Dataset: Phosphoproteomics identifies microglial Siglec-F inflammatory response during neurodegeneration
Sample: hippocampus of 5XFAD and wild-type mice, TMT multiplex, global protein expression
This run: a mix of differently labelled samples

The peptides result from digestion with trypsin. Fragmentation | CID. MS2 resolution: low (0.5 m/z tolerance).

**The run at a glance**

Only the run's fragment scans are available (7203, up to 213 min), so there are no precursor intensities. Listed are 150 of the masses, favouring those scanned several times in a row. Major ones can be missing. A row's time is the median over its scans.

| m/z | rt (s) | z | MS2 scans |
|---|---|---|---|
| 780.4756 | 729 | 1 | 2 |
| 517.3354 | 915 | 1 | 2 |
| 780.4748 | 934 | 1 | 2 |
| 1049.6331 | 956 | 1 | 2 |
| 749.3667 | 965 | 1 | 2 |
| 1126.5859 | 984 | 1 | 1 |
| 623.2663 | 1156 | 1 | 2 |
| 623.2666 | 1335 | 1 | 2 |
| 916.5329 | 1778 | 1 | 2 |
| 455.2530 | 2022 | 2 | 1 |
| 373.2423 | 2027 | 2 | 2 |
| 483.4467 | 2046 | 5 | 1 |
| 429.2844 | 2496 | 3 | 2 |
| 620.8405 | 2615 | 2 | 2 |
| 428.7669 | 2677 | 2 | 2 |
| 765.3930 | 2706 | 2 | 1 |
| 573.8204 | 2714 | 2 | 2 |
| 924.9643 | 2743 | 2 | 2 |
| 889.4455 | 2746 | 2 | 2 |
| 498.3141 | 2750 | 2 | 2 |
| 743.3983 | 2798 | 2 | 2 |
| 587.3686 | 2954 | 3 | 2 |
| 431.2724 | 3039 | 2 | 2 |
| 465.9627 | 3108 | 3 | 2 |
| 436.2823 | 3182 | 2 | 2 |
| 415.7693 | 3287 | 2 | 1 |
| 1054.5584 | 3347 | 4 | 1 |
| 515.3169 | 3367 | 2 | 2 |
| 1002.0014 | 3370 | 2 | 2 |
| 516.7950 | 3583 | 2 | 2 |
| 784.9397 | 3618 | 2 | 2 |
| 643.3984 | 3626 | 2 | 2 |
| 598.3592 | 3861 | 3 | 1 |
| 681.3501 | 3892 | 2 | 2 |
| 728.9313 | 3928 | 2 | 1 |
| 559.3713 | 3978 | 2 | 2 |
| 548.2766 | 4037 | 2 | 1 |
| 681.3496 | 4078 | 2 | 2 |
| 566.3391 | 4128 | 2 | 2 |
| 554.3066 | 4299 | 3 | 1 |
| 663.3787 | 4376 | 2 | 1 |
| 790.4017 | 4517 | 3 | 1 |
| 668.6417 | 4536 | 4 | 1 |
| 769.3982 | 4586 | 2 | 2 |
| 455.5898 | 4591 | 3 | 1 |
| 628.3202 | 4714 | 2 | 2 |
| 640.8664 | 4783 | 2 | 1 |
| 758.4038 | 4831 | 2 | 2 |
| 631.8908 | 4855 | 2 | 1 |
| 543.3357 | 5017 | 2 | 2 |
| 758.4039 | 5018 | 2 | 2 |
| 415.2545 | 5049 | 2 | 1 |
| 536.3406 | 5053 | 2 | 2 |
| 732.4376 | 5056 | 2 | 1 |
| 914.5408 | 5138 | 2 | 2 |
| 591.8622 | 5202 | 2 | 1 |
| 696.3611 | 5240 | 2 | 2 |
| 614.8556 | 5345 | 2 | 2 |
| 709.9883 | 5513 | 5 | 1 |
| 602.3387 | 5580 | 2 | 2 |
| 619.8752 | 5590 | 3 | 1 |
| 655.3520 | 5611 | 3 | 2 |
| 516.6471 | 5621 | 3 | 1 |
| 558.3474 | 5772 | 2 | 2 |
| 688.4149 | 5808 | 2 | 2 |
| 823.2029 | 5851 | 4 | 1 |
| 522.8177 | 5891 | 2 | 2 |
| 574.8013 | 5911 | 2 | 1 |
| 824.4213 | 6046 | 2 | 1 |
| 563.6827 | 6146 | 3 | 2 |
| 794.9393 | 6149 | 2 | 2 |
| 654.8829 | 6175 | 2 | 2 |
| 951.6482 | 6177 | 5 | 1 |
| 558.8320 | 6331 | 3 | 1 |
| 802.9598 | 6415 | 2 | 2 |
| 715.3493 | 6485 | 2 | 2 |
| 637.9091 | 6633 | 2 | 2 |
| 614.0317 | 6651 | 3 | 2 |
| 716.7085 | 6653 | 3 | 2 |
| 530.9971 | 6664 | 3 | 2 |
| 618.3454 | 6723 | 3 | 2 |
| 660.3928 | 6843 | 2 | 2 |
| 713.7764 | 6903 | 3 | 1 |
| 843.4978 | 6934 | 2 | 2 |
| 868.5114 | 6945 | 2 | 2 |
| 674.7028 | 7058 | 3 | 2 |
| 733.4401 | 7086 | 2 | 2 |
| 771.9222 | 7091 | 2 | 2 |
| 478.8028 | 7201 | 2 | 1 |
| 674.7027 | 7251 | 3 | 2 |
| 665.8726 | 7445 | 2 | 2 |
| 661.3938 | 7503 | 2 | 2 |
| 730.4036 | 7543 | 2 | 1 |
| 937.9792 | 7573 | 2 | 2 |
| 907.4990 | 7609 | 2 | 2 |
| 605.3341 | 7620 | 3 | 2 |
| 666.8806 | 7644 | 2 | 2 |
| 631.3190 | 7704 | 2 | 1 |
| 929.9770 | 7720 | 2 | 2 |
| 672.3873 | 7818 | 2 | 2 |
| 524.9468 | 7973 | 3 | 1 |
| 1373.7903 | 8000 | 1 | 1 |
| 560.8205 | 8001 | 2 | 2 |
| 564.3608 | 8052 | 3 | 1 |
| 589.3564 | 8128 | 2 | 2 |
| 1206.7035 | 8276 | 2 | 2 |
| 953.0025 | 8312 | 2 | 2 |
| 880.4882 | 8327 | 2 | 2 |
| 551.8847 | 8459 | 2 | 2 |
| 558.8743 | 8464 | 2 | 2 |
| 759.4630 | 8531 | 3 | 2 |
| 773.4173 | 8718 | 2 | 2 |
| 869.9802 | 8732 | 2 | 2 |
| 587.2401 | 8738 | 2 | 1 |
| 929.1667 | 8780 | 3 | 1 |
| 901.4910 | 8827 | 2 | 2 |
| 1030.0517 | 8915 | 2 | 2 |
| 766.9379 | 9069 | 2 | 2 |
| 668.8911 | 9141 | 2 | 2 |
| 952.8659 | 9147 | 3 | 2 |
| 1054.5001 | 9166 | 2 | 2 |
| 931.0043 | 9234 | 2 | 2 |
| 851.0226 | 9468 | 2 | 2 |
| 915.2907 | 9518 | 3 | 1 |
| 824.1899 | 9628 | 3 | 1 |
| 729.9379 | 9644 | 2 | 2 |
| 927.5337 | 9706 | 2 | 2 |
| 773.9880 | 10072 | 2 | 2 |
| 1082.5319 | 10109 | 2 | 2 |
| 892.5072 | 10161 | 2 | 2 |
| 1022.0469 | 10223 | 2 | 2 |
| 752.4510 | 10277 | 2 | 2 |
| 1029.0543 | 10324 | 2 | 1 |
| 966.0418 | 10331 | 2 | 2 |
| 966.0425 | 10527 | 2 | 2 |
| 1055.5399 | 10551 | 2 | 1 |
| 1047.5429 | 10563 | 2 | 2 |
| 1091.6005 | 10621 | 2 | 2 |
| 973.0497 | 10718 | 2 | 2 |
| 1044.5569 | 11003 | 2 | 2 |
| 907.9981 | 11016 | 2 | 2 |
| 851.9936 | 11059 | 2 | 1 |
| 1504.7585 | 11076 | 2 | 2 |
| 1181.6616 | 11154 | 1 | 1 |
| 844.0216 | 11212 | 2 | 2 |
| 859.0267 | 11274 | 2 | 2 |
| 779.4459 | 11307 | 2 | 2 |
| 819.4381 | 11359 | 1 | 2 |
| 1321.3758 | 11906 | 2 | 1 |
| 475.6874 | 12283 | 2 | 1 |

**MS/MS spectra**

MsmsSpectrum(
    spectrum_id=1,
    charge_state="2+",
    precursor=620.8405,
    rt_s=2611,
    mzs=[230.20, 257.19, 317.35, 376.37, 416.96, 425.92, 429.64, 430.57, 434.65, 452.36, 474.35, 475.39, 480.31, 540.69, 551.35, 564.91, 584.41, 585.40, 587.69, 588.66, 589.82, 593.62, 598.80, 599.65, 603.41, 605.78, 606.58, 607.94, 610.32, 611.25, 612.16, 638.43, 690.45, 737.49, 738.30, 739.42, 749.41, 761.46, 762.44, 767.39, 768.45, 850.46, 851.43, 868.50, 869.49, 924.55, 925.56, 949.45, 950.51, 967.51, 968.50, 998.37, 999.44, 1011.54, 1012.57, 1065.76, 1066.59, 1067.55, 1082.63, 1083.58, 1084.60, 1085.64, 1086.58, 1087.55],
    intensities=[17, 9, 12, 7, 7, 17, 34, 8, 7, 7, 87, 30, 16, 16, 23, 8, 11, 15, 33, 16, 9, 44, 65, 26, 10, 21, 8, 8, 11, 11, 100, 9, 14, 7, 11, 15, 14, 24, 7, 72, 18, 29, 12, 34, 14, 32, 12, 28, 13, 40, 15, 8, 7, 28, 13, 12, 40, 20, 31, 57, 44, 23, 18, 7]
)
Annotated peaks: 474.35 = y4+, 603.41 = y5+ +E, 690.45 = y6+ +S, 761.46 = y7+ +A, 924.55 = y8+ +Y, 317.35 = b1+ +(tmt)-S, 480.31 = b2+ +Y, 551.35 = b3+ +A, 638.43 = b4+ +S, 767.39 = b5+ +E, 868.50 = b6+ +T, 967.51 = b7+ +V, 1066.59 = b8+ +V, 257.19 = y2-NH3+, 585.40 = y5-H2O+, 749.41 = b5-H2O+, 850.46 = b6-H2O+, 949.45 = b7-H2O+, 452.36 = a2+, 739.42 = a5+, 612.16 = prec-H2O++, 475.39 = y4+ iso1, 762.44 = y7+ iso1, 768.45 = b5+ iso1, 851.43 = b6-H2O+ iso1, 869.49 = b6+ iso1, 925.56 = y8+ iso1, 950.51 = b7-H2O+ iso1, 968.50 = b7+ iso1, 1067.55 = b8+ iso1
Putative IDs:
- (tmt)-SYASETVVR - 0.99

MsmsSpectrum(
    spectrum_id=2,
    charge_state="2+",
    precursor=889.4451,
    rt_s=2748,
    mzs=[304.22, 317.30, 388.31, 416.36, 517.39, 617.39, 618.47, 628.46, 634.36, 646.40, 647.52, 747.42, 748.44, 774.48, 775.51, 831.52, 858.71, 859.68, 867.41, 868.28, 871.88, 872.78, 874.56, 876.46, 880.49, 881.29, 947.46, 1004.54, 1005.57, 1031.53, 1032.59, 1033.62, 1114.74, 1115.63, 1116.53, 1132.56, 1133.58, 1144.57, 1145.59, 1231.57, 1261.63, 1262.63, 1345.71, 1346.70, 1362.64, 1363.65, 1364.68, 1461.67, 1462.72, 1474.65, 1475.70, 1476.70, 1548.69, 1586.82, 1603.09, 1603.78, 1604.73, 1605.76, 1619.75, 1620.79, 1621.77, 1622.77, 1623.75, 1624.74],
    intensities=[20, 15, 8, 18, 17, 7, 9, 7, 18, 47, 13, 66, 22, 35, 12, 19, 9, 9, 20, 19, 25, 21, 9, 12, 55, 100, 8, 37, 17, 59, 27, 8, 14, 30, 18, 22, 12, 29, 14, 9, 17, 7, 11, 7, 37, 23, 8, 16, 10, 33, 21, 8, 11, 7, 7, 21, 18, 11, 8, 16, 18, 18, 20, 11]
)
Annotated peaks: 304.22 = y2+ +ER, 634.36 = y5+ +SNE, 747.42 = y6+ +L, 876.46 = y7+ +E, 947.46 = y8+ +A, 1004.54 = y9+ +G, 1132.56 = y10+ +Q, 1261.63 = y11+ +E, 1362.64 = y12+ +T, 1461.67 = y13+ +V, 317.30 = b1+ +(tmt)-S, 416.36 = b2+ +V, 517.39 = b3+ +T, 646.40 = b4+ +E, 774.48 = b5+ +Q, 831.52 = b6+ +G, 1031.53 = b8+ +AE, 1144.57 = b9+ +L, 1231.57 = b10+ +S, 1345.71 = b11+ +N, 1474.65 = b12+ +E, 1603.78 = b13+ +E, 617.39 = y5-NH3+, 1115.63 = y10-NH3+, 628.46 = b4-H2O+, 1586.82 = b13-NH3+, 388.31 = a2+, 618.47 = a4+, 874.56 = a7+, 880.49 = prec-H2O++, 881.29 = prec-NH3++, 647.52 = b4+ iso1, 748.44 = y6+ iso1, 775.51 = b5+ iso1, 1005.57 = y9+ iso1, 1032.59 = b8+ iso1, 1116.53 = y10-NH3+ iso1, 1133.58 = y10+ iso1, 1145.59 = b9+ iso1, 1262.63 = y11+ iso1, 1346.70 = b11+ iso1, 1363.65 = y12+ iso1, 1462.72 = y13+ iso1, 1475.70 = b12+ iso1, 1604.73 = b13+ iso1
Putative IDs:
- (tmt)-SVTEQGAELSNEER - 0.99

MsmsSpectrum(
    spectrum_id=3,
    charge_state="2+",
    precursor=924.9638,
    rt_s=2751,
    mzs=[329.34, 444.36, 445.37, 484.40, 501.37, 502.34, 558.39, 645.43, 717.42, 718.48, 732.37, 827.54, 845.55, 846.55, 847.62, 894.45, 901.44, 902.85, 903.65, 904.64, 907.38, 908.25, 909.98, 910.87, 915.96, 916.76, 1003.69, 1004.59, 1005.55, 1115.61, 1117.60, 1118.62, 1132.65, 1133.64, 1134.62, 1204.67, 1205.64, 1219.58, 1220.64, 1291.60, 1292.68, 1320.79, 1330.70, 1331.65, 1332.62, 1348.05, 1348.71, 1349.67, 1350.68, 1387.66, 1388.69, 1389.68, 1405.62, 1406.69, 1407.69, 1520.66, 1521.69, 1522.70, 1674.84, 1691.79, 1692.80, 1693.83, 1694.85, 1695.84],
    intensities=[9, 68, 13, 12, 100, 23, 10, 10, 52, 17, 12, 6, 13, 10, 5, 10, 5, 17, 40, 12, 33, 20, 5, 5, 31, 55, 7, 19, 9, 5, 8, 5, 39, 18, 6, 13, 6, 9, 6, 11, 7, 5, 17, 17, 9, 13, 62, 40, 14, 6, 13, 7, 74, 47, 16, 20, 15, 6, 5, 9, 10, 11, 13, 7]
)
Annotated peaks: 501.37 = y4+, 717.42 = y6+ +SE, 903.65 = y8+ +GE, 1004.59 = y9+ +T, 1117.60 = y10+ +L, 1204.67 = y11+ +S, 1291.60 = y12+ +S, 1405.62 = y13+ +N, 1520.66 = y14+ +D, 329.34 = b1+ +(tmt)-V, 444.36 = b2+ +D, 558.39 = b3+ +N, 645.43 = b4+ +S, 732.37 = b5+ +S, 845.55 = b6+ +L, 1003.69 = b8+ +TG, 1132.65 = b9+ +E, 1219.58 = b10+ +S, 1348.71 = b11+ +E, 1674.84 = b14+ +PQT, 484.40 = y4-NH3+, 1387.66 = y13-H2O+, 1388.69 = y13-NH3+, 827.54 = b6-H2O+, 1115.61 = b9-NH3+, 1330.70 = b11-H2O+, 1320.79 = a11+, 915.96 = prec-H2O++, 445.37 = b2+ iso1, 502.34 = y4+ iso1, 718.48 = y6+ iso1, 904.64 = y8+ iso1, 1005.55 = y9+ iso1, 1118.62 = y10+ iso1, 1133.64 = b9+ iso1, 1205.64 = y11+ iso1, 1220.64 = b10+ iso1, 1292.68 = y12+ iso1, 1349.67 = b11+ iso1, 1389.68 = y13-NH3+ iso1, 1406.69 = y13+ iso1, 1521.69 = y14+ iso1
Putative IDs:
- (tmt)-VDNSSLTGESEPQTR - 0.99

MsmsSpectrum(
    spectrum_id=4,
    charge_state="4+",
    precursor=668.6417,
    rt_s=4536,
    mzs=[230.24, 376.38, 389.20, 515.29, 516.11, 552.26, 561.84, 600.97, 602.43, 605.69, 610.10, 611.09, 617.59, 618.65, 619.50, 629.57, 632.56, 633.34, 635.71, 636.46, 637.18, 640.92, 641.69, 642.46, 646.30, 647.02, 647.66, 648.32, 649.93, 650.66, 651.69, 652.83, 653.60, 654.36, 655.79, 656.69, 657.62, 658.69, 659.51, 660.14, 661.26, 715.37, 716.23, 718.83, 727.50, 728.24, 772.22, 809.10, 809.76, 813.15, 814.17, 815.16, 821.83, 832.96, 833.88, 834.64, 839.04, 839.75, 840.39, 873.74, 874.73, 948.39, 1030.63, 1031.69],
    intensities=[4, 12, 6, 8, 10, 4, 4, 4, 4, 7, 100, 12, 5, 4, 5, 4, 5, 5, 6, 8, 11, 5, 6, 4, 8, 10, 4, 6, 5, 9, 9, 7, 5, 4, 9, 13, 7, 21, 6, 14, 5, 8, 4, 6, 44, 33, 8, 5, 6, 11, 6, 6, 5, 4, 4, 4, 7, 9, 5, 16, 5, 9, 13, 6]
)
Annotated peaks: 646.30 = y3+ +NK(tmt)R, 1030.63 = y7+, 727.50 = y11++, 516.11 = b4+, 610.10 = b8++, 658.69 = b9++ +P, 772.22 = b11++ +NL, 515.29 = y2-NH3+, 1031.69 = y7+ iso1
Putative IDs:
- (tmt)-AASGTK(tmt)EDPNLVPSISNK(tmt)R - 0.99

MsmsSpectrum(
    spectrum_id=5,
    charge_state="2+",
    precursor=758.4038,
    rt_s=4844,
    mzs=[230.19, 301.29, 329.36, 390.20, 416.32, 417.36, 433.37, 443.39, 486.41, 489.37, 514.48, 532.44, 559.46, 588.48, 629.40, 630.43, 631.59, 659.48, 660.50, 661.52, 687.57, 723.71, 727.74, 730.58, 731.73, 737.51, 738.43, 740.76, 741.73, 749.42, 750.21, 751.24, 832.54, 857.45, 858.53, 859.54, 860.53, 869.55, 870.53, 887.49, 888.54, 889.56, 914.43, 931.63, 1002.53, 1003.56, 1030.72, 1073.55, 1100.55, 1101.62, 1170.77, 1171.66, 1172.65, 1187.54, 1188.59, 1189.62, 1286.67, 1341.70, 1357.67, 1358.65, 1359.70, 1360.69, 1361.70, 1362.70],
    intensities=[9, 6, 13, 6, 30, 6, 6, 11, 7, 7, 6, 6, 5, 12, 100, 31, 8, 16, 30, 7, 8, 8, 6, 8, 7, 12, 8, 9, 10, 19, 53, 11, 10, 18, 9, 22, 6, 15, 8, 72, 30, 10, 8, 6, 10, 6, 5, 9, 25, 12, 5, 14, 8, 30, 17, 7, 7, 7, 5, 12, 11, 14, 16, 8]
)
Annotated peaks: 416.32 = y4+, 659.48 = y7+ +GGE, 887.49 = y9+ +EV, 1002.53 = y10+ +D, 1073.55 = y11+ +A, 1187.54 = y12+ +N, 329.36 = b1+ +(tmt)-V, 443.39 = b2+ +N, 514.48 = b3+ +A, 629.40 = b4+ +D, 857.45 = b6+ +EV, 914.43 = b7+ +G, 1100.55 = b9+ +GE, 1171.66 = b10+ +A, 1341.70 = b12+ +LG, 869.55 = y9-H2O+, 301.29 = a1+, 486.41 = a3+, 749.42 = prec-H2O++, 417.36 = y4+ iso1, 630.43 = b4+ iso1, 858.53 = b6+ iso1, 888.54 = y9+ iso1, 1003.56 = y10+ iso1, 1101.62 = b9+ iso1, 1172.65 = b10+ iso1, 1188.59 = y12+ iso1
Putative IDs:
- (tmt)-VNADEVGGEALGR - 0.99

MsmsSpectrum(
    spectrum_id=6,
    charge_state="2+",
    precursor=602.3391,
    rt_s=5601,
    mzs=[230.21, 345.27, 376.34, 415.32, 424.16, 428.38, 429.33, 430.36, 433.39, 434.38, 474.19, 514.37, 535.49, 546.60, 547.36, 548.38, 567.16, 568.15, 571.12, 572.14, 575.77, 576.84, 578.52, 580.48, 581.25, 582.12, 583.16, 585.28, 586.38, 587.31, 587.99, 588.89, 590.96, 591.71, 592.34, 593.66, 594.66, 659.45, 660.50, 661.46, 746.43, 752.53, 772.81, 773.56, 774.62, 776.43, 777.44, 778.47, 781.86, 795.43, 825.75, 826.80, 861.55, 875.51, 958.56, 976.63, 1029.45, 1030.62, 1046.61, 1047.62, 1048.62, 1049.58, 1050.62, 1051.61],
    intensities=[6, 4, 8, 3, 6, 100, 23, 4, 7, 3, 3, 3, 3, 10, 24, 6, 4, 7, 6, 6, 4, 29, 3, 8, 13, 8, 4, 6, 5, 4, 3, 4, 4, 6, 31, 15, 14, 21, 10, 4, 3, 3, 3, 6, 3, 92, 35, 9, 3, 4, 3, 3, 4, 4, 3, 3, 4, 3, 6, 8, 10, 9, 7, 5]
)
Annotated peaks: 428.38 = y4+, 415.32 = b2+ +(tmt)-GQ, 514.37 = b3+ +V, 776.43 = b5+ +FD, 875.51 = b6+ +V, 1029.45 = b8+ +GP, 593.66 = prec-H2O++, 429.33 = y4+ iso1, 777.44 = b5+ iso1, 1030.62 = b8+ iso1
Putative IDs:
- (tmt)-GQVFDVGPR - 0.95

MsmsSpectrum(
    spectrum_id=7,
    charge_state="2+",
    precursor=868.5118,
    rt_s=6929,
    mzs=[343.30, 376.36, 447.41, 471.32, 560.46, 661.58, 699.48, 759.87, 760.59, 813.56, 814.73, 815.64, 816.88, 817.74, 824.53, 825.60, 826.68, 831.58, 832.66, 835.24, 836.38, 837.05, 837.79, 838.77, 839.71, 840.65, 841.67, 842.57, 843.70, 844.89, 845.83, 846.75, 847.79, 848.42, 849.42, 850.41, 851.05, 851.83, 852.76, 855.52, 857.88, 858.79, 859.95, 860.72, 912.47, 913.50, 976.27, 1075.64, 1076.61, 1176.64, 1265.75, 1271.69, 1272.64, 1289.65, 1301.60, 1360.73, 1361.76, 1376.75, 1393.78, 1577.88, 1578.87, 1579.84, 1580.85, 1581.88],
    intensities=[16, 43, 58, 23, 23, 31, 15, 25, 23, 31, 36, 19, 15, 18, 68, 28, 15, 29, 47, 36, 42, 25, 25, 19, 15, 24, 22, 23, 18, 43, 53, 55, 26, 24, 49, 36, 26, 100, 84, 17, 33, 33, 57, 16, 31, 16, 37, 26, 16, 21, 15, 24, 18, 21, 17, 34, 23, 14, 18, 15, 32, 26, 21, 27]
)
Annotated peaks: 376.36 = y1+ +K(tmt), 447.41 = y2+ +A, 560.46 = y3+ +I, 661.58 = y4+ +T, 824.53 = y5+ +Y, 1265.75 = y9+, 1393.78 = y10+ +Q, 343.30 = b1+ +(tmt)-L, 471.32 = b2+ +Q, 699.48 = b4+ +NN, 813.56 = b5+ +N, 912.47 = b6+ +V, 1075.64 = b7+ +Y, 1176.64 = b8+ +T, 1289.65 = b9+ +I, 1360.73 = b10+ +A, 1376.75 = y10-NH3+, 1271.69 = b9-H2O+, 859.95 = prec-H2O++, 825.60 = y5+ iso1, 913.50 = b6+ iso1, 1076.61 = b7+ iso1, 1272.64 = b9-H2O+ iso1, 1361.76 = b10+ iso1
Putative IDs:
- (tmt)-LQNNNVYTIAK(tmt) - 0.99

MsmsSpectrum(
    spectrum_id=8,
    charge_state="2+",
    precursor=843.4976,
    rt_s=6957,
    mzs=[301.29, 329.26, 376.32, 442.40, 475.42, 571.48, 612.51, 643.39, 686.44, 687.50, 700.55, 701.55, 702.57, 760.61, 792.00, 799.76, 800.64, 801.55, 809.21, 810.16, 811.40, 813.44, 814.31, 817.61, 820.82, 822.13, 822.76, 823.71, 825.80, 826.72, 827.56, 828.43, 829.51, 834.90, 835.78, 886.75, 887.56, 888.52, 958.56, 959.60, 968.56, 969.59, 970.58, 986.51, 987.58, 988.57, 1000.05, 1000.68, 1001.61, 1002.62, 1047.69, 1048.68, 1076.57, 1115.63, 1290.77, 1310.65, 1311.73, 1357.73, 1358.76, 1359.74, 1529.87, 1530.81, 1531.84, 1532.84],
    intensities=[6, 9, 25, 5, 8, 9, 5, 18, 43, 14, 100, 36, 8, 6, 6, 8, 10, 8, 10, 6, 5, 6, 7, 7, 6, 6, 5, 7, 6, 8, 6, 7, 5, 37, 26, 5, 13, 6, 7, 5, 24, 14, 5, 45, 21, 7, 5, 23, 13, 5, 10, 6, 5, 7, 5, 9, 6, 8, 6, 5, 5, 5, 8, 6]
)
Annotated peaks: 376.32 = y1+ +K(tmt), 475.42 = y2+ +V, 700.55 = y4+ +PQ, 886.75 = y6+ +SV, 1000.68 = y7+ +N, 1115.63 = y8+ +D, 1357.73 = y10+ +LE, 329.26 = b1+ +(tmt)-V, 442.40 = b2+ +L, 571.48 = b3+ +E, 686.44 = b4+ +D, 800.64 = b5+ +N, 887.56 = b6+ +S, 986.51 = b7+ +V, 1310.65 = b10+ +PQV, 968.56 = b7-H2O+, 301.29 = a1+, 958.56 = a7+, 834.90 = prec-H2O++, 687.50 = b4+ iso1, 701.55 = y4+ iso1, 888.52 = b6+ iso1, 987.58 = b7+ iso1, 1001.61 = y7+ iso1, 1311.73 = b10+ iso1, 1358.76 = y10+ iso1
Putative IDs:
- (tmt)-VLEDNSVPQVK(tmt) - 0.99

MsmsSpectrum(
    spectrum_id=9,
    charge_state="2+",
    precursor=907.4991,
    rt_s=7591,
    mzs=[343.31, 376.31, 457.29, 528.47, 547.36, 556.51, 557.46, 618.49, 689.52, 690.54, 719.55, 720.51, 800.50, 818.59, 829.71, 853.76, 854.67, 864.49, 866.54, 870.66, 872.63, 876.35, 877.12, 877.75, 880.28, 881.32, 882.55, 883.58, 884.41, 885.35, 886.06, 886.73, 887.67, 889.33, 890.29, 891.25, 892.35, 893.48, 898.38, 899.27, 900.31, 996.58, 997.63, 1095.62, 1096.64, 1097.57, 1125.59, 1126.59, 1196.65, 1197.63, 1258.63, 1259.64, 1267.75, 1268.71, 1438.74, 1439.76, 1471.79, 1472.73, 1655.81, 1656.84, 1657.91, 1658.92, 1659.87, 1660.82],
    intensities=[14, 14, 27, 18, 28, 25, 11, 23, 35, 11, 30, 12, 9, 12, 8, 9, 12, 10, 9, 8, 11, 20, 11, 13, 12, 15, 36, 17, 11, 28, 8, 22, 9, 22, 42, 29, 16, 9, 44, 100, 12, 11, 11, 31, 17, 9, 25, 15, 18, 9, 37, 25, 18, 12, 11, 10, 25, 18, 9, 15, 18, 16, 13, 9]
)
Annotated peaks: 376.31 = y1+ +K(tmt), 547.36 = y3+ +GN, 618.49 = y4+ +A, 689.52 = y5+ +A, 818.59 = y6+ +E, 1095.62 = y8+ +YN, 1258.63 = y9+ +Y, 1471.79 = y11+ +NV, 343.31 = b1+ +(tmt)-I, 457.29 = b2+ +N, 556.51 = b3+ +V, 719.55 = b4+ +Y, 882.55 = b5+ +Y, 996.58 = b6+ +N, 1125.59 = b7+ +E, 1196.65 = b8+ +A, 1267.75 = b9+ +A, 1438.74 = b11+ +GN, 800.50 = y6-H2O+, 864.49 = b5-H2O+, 528.47 = a3+, 898.38 = prec-H2O++, 557.46 = b3+ iso1, 690.54 = y5+ iso1, 720.51 = b4+ iso1, 883.58 = b5+ iso1, 1096.64 = y8+ iso1, 1126.59 = b7+ iso1, 1197.63 = b8+ iso1, 1259.64 = y9+ iso1, 1268.71 = b9+ iso1, 1439.76 = b11+ iso1, 1472.73 = y11+ iso1
Putative IDs:
- (tmt)-INVYYNEAAGNK(tmt) - 0.99

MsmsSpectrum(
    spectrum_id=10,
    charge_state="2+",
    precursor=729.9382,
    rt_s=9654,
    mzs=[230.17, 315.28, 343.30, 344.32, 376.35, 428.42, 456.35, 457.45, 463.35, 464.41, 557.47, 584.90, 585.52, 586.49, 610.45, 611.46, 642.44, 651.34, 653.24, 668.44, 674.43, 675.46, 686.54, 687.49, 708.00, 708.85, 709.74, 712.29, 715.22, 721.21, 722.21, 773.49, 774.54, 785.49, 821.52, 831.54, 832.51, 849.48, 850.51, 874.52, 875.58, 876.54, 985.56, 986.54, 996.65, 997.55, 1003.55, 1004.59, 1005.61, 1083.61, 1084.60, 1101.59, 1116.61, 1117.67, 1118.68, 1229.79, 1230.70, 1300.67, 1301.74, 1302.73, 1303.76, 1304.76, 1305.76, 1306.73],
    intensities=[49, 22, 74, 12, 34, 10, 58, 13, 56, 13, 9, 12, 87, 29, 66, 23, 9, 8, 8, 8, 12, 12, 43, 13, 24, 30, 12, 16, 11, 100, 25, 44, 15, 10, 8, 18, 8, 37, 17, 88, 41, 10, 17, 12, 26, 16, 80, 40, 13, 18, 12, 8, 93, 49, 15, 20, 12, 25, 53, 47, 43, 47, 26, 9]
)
Annotated peaks: 376.35 = y1+ +K(tmt), 463.35 = y2+ +S, 610.45 = y3+ +F, 773.49 = y4+ +Y, 874.52 = y5+ +T, 1003.55 = y6+ +E, 1116.61 = y7+ +I, 343.30 = b1+ +(tmt)-L, 456.35 = b2+ +I, 585.52 = b3+ +E, 686.54 = b4+ +T, 849.48 = b5+ +Y, 996.65 = b6+ +F, 1083.61 = b7+ +S, 985.56 = y6-H2O+, 668.44 = b4-H2O+, 831.54 = b5-H2O+, 315.28 = a1+, 428.42 = a2+, 557.47 = a3+, 821.52 = a5+, 721.21 = prec-H2O++, 457.45 = b2+ iso1, 464.41 = y2+ iso1, 586.49 = b3+ iso1, 611.46 = y3+ iso1, 687.49 = b4+ iso1, 774.54 = y4+ iso1, 832.51 = b5-H2O+ iso1, 850.51 = b5+ iso1, 875.58 = y5+ iso1, 997.55 = b6+ iso1, 1004.59 = y6+ iso1, 1084.60 = b7+ iso1, 1117.67 = y7+ iso1
Putative IDs:
- (tmt)-LIETYFSK(tmt) - 0.99

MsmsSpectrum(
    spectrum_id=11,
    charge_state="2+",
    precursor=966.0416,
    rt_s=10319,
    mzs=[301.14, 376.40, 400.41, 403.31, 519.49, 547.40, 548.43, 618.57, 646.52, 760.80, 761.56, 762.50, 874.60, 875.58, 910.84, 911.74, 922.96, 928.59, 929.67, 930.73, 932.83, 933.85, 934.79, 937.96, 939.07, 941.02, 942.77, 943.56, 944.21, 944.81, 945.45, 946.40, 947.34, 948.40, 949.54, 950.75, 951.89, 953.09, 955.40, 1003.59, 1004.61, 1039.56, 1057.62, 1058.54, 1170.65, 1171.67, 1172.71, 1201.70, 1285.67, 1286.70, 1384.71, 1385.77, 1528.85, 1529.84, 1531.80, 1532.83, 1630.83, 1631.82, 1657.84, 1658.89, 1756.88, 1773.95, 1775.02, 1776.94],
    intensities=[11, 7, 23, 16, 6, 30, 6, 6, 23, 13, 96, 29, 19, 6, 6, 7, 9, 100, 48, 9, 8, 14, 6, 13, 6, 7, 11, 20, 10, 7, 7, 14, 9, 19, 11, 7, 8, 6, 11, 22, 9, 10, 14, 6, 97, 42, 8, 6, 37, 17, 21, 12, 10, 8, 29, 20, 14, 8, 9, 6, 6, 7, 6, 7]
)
Annotated peaks: 403.31 = y3+ +EVR, 928.59 = y8+, 1057.62 = y9+ +E, 1170.65 = y10+ +L, 1285.67 = y11+ +D, 1384.71 = y12+ +V, 1531.80 = y13+ +F, 1630.83 = y14+ +V, 301.14 = b1+ +(tmt)-A, 400.41 = b2+ +V, 547.40 = b3+ +F, 646.52 = b4+ +V, 761.56 = b5+ +D, 874.60 = b6+ +L, 1003.59 = b7+ +E, 1201.70 = b9+ +PT, 1528.85 = b12+ +VID, 1657.84 = b13+ +E, 1756.88 = b14+ +V, 1039.56 = y9-H2O+, 519.49 = a3+, 618.57 = a4+, 548.43 = b3+ iso1, 762.50 = b5+ iso1, 875.58 = b6+ iso1, 929.67 = y8+ iso1, 1004.61 = b7+ iso1, 1058.54 = y9+ iso1, 1171.67 = y10+ iso1, 1286.70 = y11+ iso1, 1385.77 = y12+ iso1, 1529.84 = b12+ iso1, 1532.83 = y13+ iso1, 1631.82 = y14+ iso1, 1658.89 = b13+ iso1
Putative IDs:
- (tmt)-AVFVDLEPTVIDEVR - 0.99

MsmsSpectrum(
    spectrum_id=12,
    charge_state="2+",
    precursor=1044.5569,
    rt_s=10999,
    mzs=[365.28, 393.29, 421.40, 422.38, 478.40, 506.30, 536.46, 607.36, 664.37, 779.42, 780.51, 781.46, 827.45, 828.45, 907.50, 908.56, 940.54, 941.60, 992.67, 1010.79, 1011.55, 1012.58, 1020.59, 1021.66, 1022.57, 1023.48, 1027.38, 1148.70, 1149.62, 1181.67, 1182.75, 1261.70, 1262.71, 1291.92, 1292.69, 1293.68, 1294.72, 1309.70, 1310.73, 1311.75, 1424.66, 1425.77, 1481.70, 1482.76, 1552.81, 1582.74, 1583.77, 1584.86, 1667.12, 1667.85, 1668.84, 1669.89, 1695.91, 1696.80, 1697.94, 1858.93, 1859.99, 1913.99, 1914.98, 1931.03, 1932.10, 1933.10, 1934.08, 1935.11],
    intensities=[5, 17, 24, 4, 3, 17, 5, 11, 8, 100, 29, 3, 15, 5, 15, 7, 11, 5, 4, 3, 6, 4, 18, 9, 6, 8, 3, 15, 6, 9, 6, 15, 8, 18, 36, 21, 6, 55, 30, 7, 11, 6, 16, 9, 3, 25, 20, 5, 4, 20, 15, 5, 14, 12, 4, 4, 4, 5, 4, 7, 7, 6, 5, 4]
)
Annotated peaks: 421.40 = y3+ +FVR, 536.46 = y4+ +D, 827.45 = y6+ +YQ, 940.54 = y7+ +L, 1011.55 = y8+ +A, 1181.67 = y10+ +LG, 1309.70 = y11+ +Q, 1424.66 = y12+ +D, 1481.70 = y13+ +G, 1582.74 = y14+ +T, 1695.91 = y15+ +I, 393.29 = b1+ +(tmt)-Y, 506.30 = b2+ +I, 607.36 = b3+ +T, 779.42 = b5+ +GD, 907.50 = b6+ +Q, 1020.59 = b7+ +L, 1148.70 = b9+ +GA, 1261.70 = b10+ +L, 1552.81 = b12+ +YQ, 1667.85 = b13+ +D, 1913.99 = b15+ +FV, 1292.69 = y11-NH3+, 365.28 = a1+, 478.40 = a2+, 992.67 = a7+, 422.38 = y3+ iso1, 780.51 = b5+ iso1, 828.45 = y6+ iso1, 908.56 = b6+ iso1, 941.60 = y7+ iso1, 1012.58 = y8+ iso1, 1021.66 = b7+ iso1, 1149.62 = b9+ iso1, 1182.75 = y10+ iso1, 1262.71 = b10+ iso1, 1293.68 = y11-NH3+ iso1, 1310.73 = y11+ iso1, 1425.77 = y12+ iso1, 1482.76 = y13+ iso1, 1583.77 = y14+ iso1, 1668.84 = b13+ iso1, 1696.80 = y15+ iso1, 1914.98 = b15+ iso1
Putative IDs:
- (tmt)-YITGDQLGALYQDFVR - 0.99

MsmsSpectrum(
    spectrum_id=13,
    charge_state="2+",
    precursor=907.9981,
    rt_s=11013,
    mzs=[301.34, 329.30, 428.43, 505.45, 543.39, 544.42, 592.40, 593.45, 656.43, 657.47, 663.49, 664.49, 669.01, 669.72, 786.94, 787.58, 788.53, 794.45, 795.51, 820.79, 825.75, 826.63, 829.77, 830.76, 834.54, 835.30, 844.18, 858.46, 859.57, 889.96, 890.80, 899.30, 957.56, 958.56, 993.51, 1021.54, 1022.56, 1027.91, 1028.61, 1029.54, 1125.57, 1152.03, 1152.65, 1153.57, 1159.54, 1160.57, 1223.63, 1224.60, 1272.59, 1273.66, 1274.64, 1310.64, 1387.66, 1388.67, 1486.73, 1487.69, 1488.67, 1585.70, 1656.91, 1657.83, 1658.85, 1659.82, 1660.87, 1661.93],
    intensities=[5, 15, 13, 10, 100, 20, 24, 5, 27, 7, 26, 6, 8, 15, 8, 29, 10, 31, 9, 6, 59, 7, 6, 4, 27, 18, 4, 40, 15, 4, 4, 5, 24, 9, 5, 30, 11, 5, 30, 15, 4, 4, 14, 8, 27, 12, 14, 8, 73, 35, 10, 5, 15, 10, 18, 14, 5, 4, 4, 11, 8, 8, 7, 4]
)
Annotated peaks: 505.45 = y2+ +K(tmt)E, 592.40 = y3+ +S, 663.49 = y4+ +A, 794.45 = y5+ +M, 957.56 = y6+ +Y, 1028.61 = y7+ +A, 1159.54 = y8+ +M, 1272.59 = y9+ +L, 1387.66 = y10+ +D, 1486.73 = y11+ +V, 329.30 = b1+ +(tmt)-V, 428.43 = b2+ +V, 543.39 = b3+ +D, 656.43 = b4+ +L, 787.58 = b5+ +M, 858.46 = b6+ +A, 1021.54 = b7+ +Y, 1152.65 = b8+ +M, 1223.63 = b9+ +A, 1310.64 = b10+ +S, 834.54 = b11++ +K(tmt), 301.34 = a1+, 993.51 = a7+, 544.42 = b3+ iso1, 593.45 = y3+ iso1, 657.47 = b4+ iso1, 664.49 = y4+ iso1, 788.53 = b5+ iso1, 795.51 = y5+ iso1, 859.57 = b6+ iso1, 958.56 = y6+ iso1, 1022.56 = b7+ iso1, 1029.54 = y7+ iso1, 1153.57 = b8+ iso1, 1160.57 = y8+ iso1, 1224.60 = b9+ iso1, 1273.66 = y9+ iso1, 1388.67 = y10+ iso1, 1487.69 = y11+ iso1
Putative IDs:
- (tmt)-VVDLMAYMASK(tmt)E - 0.99

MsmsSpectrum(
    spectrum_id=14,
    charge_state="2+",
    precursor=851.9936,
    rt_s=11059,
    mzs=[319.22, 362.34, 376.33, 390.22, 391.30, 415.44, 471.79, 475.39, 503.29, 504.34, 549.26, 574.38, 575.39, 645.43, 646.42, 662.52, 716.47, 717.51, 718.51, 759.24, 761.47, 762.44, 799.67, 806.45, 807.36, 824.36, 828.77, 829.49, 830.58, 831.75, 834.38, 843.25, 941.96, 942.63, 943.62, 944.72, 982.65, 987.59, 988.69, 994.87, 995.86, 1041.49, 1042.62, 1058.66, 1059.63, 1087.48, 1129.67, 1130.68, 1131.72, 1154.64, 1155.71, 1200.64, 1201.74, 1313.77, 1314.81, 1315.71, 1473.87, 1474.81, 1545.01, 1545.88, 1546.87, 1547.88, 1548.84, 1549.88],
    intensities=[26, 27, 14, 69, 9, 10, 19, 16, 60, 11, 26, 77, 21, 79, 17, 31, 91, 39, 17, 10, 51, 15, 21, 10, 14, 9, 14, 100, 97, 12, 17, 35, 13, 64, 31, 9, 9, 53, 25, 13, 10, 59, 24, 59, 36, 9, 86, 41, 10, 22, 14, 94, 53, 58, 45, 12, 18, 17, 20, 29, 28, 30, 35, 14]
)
Annotated peaks: 319.22 = y3+ +SGR, 549.26 = y5+ +TE, 662.52 = y6+ +L, 761.47 = y7+ +V, 987.59 = y9+ +LI, 1058.66 = y10+ +A, 1129.67 = y11+ +A, 1200.64 = y12+ +A, 1313.77 = y13+ +L, 390.22 = b1+ +(tmt)-C(cam), 503.29 = b2+ +L, 574.38 = b3+ +A, 645.43 = b4+ +A, 716.47 = b5+ +A, 829.49 = b6+ +L, 942.63 = b7+ +I, 1154.64 = b9+ +VL, 362.34 = a1+, 475.39 = a2+, 843.25 = prec-H2O++, 391.30 = b1+ iso1, 504.34 = b2+ iso1, 575.39 = b3+ iso1, 646.42 = b4+ iso1, 717.51 = b5+ iso1, 762.44 = y7+ iso1, 943.62 = b7+ iso1, 988.69 = y9+ iso1, 1059.63 = y10+ iso1, 1130.68 = y11+ iso1, 1155.71 = b9+ iso1, 1201.74 = y12+ iso1, 1314.81 = y13+ iso1
Putative IDs:
- (tmt)-C(cam)LAAALIVLTESGR - 0.99

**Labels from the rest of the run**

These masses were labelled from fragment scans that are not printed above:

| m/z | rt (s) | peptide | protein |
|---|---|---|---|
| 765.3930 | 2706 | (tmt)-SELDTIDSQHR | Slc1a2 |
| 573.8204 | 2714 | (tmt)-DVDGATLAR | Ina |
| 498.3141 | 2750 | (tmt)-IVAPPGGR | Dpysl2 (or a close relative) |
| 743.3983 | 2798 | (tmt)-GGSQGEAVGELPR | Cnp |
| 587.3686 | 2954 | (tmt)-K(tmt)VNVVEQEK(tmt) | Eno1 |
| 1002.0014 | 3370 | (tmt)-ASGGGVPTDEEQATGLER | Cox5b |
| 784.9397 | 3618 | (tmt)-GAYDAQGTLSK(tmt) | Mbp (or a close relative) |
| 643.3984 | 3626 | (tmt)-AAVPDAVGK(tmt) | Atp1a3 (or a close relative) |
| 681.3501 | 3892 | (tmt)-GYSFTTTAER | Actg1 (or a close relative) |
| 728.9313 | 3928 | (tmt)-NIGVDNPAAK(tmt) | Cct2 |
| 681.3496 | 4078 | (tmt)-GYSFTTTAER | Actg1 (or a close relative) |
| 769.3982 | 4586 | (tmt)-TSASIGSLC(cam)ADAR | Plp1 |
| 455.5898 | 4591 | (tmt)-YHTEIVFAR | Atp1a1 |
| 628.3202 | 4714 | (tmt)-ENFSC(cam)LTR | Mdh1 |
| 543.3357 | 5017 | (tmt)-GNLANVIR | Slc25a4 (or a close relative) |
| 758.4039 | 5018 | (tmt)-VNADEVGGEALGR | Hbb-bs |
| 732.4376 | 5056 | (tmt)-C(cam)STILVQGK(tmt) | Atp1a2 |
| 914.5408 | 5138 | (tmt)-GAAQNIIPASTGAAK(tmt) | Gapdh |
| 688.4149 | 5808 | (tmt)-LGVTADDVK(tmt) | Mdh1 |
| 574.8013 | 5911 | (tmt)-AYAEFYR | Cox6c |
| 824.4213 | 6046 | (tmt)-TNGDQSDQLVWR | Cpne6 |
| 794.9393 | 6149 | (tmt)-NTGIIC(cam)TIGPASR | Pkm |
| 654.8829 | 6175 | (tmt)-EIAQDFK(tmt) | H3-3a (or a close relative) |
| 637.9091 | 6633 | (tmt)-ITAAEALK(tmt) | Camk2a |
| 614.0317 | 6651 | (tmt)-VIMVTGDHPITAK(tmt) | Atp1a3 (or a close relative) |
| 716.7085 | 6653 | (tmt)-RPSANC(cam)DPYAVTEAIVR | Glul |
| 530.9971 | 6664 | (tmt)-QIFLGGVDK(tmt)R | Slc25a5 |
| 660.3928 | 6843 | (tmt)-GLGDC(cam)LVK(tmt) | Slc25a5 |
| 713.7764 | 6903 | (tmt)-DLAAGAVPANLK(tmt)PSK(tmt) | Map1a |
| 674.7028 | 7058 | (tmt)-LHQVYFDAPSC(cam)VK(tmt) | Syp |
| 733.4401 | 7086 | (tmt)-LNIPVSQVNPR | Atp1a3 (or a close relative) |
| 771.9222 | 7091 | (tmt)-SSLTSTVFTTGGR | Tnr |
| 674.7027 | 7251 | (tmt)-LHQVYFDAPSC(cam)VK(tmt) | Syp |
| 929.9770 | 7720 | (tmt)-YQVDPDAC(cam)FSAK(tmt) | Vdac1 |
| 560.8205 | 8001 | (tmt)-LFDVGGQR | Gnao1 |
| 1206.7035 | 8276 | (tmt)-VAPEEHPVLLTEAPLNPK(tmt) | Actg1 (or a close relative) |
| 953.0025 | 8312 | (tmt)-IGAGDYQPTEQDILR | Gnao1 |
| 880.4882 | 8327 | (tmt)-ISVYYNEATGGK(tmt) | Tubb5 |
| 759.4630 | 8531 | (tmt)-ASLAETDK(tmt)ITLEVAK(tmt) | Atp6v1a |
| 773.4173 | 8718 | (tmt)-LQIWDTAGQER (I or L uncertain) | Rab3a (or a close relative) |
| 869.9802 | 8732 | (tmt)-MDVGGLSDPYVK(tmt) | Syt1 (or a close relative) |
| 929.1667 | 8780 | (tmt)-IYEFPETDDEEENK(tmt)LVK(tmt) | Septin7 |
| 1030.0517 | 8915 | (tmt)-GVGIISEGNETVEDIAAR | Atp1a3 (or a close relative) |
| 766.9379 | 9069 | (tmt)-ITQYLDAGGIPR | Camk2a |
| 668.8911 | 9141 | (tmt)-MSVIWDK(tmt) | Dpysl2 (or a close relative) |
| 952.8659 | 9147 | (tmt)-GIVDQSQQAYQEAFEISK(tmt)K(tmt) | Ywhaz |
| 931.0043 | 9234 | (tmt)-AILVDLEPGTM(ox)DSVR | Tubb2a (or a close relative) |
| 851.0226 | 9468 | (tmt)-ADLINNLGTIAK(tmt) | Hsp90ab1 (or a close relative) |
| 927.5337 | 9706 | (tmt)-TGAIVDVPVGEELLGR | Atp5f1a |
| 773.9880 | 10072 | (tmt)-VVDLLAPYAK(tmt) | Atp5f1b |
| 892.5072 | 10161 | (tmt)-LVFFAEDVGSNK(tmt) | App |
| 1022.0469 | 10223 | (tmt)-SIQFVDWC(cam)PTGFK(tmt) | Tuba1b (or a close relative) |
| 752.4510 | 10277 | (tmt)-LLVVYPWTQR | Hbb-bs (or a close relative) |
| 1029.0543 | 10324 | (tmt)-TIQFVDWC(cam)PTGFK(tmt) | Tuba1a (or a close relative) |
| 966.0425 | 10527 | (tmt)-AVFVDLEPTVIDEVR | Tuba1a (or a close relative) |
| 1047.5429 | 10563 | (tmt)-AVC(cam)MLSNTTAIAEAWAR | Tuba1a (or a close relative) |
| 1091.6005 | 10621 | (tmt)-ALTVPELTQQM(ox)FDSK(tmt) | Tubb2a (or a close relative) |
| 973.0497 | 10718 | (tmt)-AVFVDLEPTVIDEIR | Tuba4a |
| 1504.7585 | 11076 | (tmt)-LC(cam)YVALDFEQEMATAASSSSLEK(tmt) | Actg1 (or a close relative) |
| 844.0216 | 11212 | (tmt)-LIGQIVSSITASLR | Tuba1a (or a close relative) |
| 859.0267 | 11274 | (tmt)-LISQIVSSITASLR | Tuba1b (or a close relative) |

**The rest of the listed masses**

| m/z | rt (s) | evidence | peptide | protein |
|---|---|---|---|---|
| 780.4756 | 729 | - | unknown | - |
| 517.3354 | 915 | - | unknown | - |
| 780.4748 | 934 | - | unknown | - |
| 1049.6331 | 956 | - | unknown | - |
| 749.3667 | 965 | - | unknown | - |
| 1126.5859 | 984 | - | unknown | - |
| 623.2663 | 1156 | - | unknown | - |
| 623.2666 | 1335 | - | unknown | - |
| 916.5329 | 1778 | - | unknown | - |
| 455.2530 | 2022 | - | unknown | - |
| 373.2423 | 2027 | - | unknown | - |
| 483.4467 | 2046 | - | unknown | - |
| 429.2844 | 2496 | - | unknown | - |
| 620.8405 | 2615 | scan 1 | (tmt)-SYASETVVR | Gfap |
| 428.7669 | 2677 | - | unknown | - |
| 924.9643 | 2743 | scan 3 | (tmt)-VDNSSLTGESEPQTR | Atp1a3 (or a close relative) |
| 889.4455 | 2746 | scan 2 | (tmt)-SVTEQGAELSNEER | Ywhaz |
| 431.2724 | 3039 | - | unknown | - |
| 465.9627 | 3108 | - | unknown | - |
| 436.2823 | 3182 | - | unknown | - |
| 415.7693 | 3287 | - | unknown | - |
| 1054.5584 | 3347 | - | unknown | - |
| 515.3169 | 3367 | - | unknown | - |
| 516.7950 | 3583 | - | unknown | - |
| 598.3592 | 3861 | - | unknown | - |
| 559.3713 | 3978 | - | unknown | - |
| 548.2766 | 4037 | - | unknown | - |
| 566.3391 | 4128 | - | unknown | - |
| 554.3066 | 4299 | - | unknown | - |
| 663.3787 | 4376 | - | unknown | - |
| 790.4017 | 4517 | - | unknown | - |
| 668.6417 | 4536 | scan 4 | (tmt)-AASGTK(tmt)EDPNLVPSISNK(tmt)R | Cox5b |
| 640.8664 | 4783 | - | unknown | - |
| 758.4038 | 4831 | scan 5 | (tmt)-VNADEVGGEALGR | Hbb-bs |
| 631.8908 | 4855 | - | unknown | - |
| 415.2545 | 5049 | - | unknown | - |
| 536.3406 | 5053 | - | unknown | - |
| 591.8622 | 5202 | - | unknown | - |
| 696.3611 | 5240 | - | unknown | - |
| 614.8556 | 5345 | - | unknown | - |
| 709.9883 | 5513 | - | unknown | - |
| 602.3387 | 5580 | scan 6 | (tmt)-GQVFDVGPR | Mapk1 |
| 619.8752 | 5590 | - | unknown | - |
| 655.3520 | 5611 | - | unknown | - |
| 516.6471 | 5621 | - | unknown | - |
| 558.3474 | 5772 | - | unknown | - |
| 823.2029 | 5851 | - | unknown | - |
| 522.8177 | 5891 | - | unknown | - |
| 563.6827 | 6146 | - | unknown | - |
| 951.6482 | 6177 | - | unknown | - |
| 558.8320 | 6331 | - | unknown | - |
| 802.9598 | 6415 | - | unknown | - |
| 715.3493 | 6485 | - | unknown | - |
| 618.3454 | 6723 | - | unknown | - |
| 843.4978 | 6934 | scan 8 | (tmt)-VLEDNSVPQVK(tmt) | Pdhb |
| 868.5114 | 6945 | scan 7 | (tmt)-LQNNNVYTIAK(tmt) | Ap2b1 |
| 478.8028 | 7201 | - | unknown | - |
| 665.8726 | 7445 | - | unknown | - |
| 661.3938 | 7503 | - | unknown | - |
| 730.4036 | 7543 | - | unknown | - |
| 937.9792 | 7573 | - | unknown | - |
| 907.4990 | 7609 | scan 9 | (tmt)-INVYYNEAAGNK(tmt) | Tubb2a |
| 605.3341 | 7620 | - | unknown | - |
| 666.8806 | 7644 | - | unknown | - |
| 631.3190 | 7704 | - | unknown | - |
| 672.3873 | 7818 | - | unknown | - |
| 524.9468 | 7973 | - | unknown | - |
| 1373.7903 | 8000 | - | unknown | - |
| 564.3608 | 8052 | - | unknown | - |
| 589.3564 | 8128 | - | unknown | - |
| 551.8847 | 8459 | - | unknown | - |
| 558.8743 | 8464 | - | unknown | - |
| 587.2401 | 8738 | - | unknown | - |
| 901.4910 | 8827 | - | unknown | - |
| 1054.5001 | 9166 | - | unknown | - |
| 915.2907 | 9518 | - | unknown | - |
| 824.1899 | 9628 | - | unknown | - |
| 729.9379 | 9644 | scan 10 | (tmt)-LIETYFSK(tmt) | Plp1 |
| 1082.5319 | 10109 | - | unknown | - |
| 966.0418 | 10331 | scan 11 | (tmt)-AVFVDLEPTVIDEVR | Tuba1a (or a close relative) |
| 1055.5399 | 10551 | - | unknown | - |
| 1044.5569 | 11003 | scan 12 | (tmt)-YITGDQLGALYQDFVR | Eno2 |
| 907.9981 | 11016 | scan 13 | (tmt)-VVDLMAYMASK(tmt)E | Gapdh |
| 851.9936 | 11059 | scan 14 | (tmt)-C(cam)LAAALIVLTESGR | a variant or close relative of Pkm |
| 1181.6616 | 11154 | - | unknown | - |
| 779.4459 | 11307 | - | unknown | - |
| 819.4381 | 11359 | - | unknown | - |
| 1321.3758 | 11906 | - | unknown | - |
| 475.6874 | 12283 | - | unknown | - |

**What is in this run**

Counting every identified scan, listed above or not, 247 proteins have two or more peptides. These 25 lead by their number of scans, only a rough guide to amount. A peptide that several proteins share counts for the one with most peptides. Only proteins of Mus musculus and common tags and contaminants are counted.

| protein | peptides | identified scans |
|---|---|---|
| Tubulin beta-2A chain (Tubb2a, Q7TMM9) | 26 | 88 |
| Sodium/potassium-transporting ATPase subunit alpha-3 (Atp1a3, Q6PIC6) | 39 | 60 |
| Actin, cytoplasmic 2 (Actg1, P63260) (or a close relative) | 21 | 55 |
| Tubulin alpha-1A chain (Tuba1a, P68369) (or a close relative) | 25 | 46 |
| Spectrin alpha chain, non-erythrocytic 1 (Sptan1, P16546) | 32 | 37 |
| Heat shock cognate 71 kDa protein (Hspa8, P63017) | 20 | 31 |
| Dihydropyrimidinase-related protein 2 (Dpysl2, O08553) | 18 | 31 |
| Glial fibrillary acidic protein (Gfap, P03995) | 21 | 28 |
| Glyceraldehyde-3-phosphate dehydrogenase (Gapdh, P16858) | 16 | 28 |
| Pyruvate kinase PKM (Pkm, P52480) | 20 | 27 |
| Clathrin heavy chain 1 (Cltc, Q68FD5) | 23 | 26 |
| Fructose-bisphosphate aldolase A (Aldoa, P05064) | 19 | 26 |
| ATP synthase F(1) complex catalytic subunit beta, mitochondrial (Atp5f1b, P56480) | 15 | 26 |
| Malate dehydrogenase, mitochondrial (Mdh2, P08249) | 14 | 25 |
| Calcium/calmodulin-dependent protein kinase type II subunit alpha (Camk2a, P11798) | 17 | 24 |
| ATP synthase F(1) complex subunit alpha, mitochondrial (Atp5f1a, Q03265) | 19 | 23 |
| 14-3-3 protein zeta/delta (Ywhaz, P63101) | 12 | 22 |
| Alpha-enolase (Eno1, P17182) | 18 | 21 |
| Synapsin-1 (Syn1, O88935) | 16 | 21 |
| Aconitate hydratase, mitochondrial (Aco2, Q99KI0) | 14 | 19 |
| Excitatory amino acid transporter 2 (Slc1a2, P43006) | 10 | 19 |
| Non-selective voltage-gated ion channel VDAC1 (Vdac1, Q60932) | 11 | 17 |
| Malate dehydrogenase, cytoplasmic (Mdh1, P14152) | 11 | 17 |
| Sodium/potassium-transporting ATPase subunit beta-1 (Atp1b1, P14094) | 10 | 17 |
| Guanine nucleotide-binding protein G(o) subunit alpha (Gnao1, P18872) | 9 | 17 |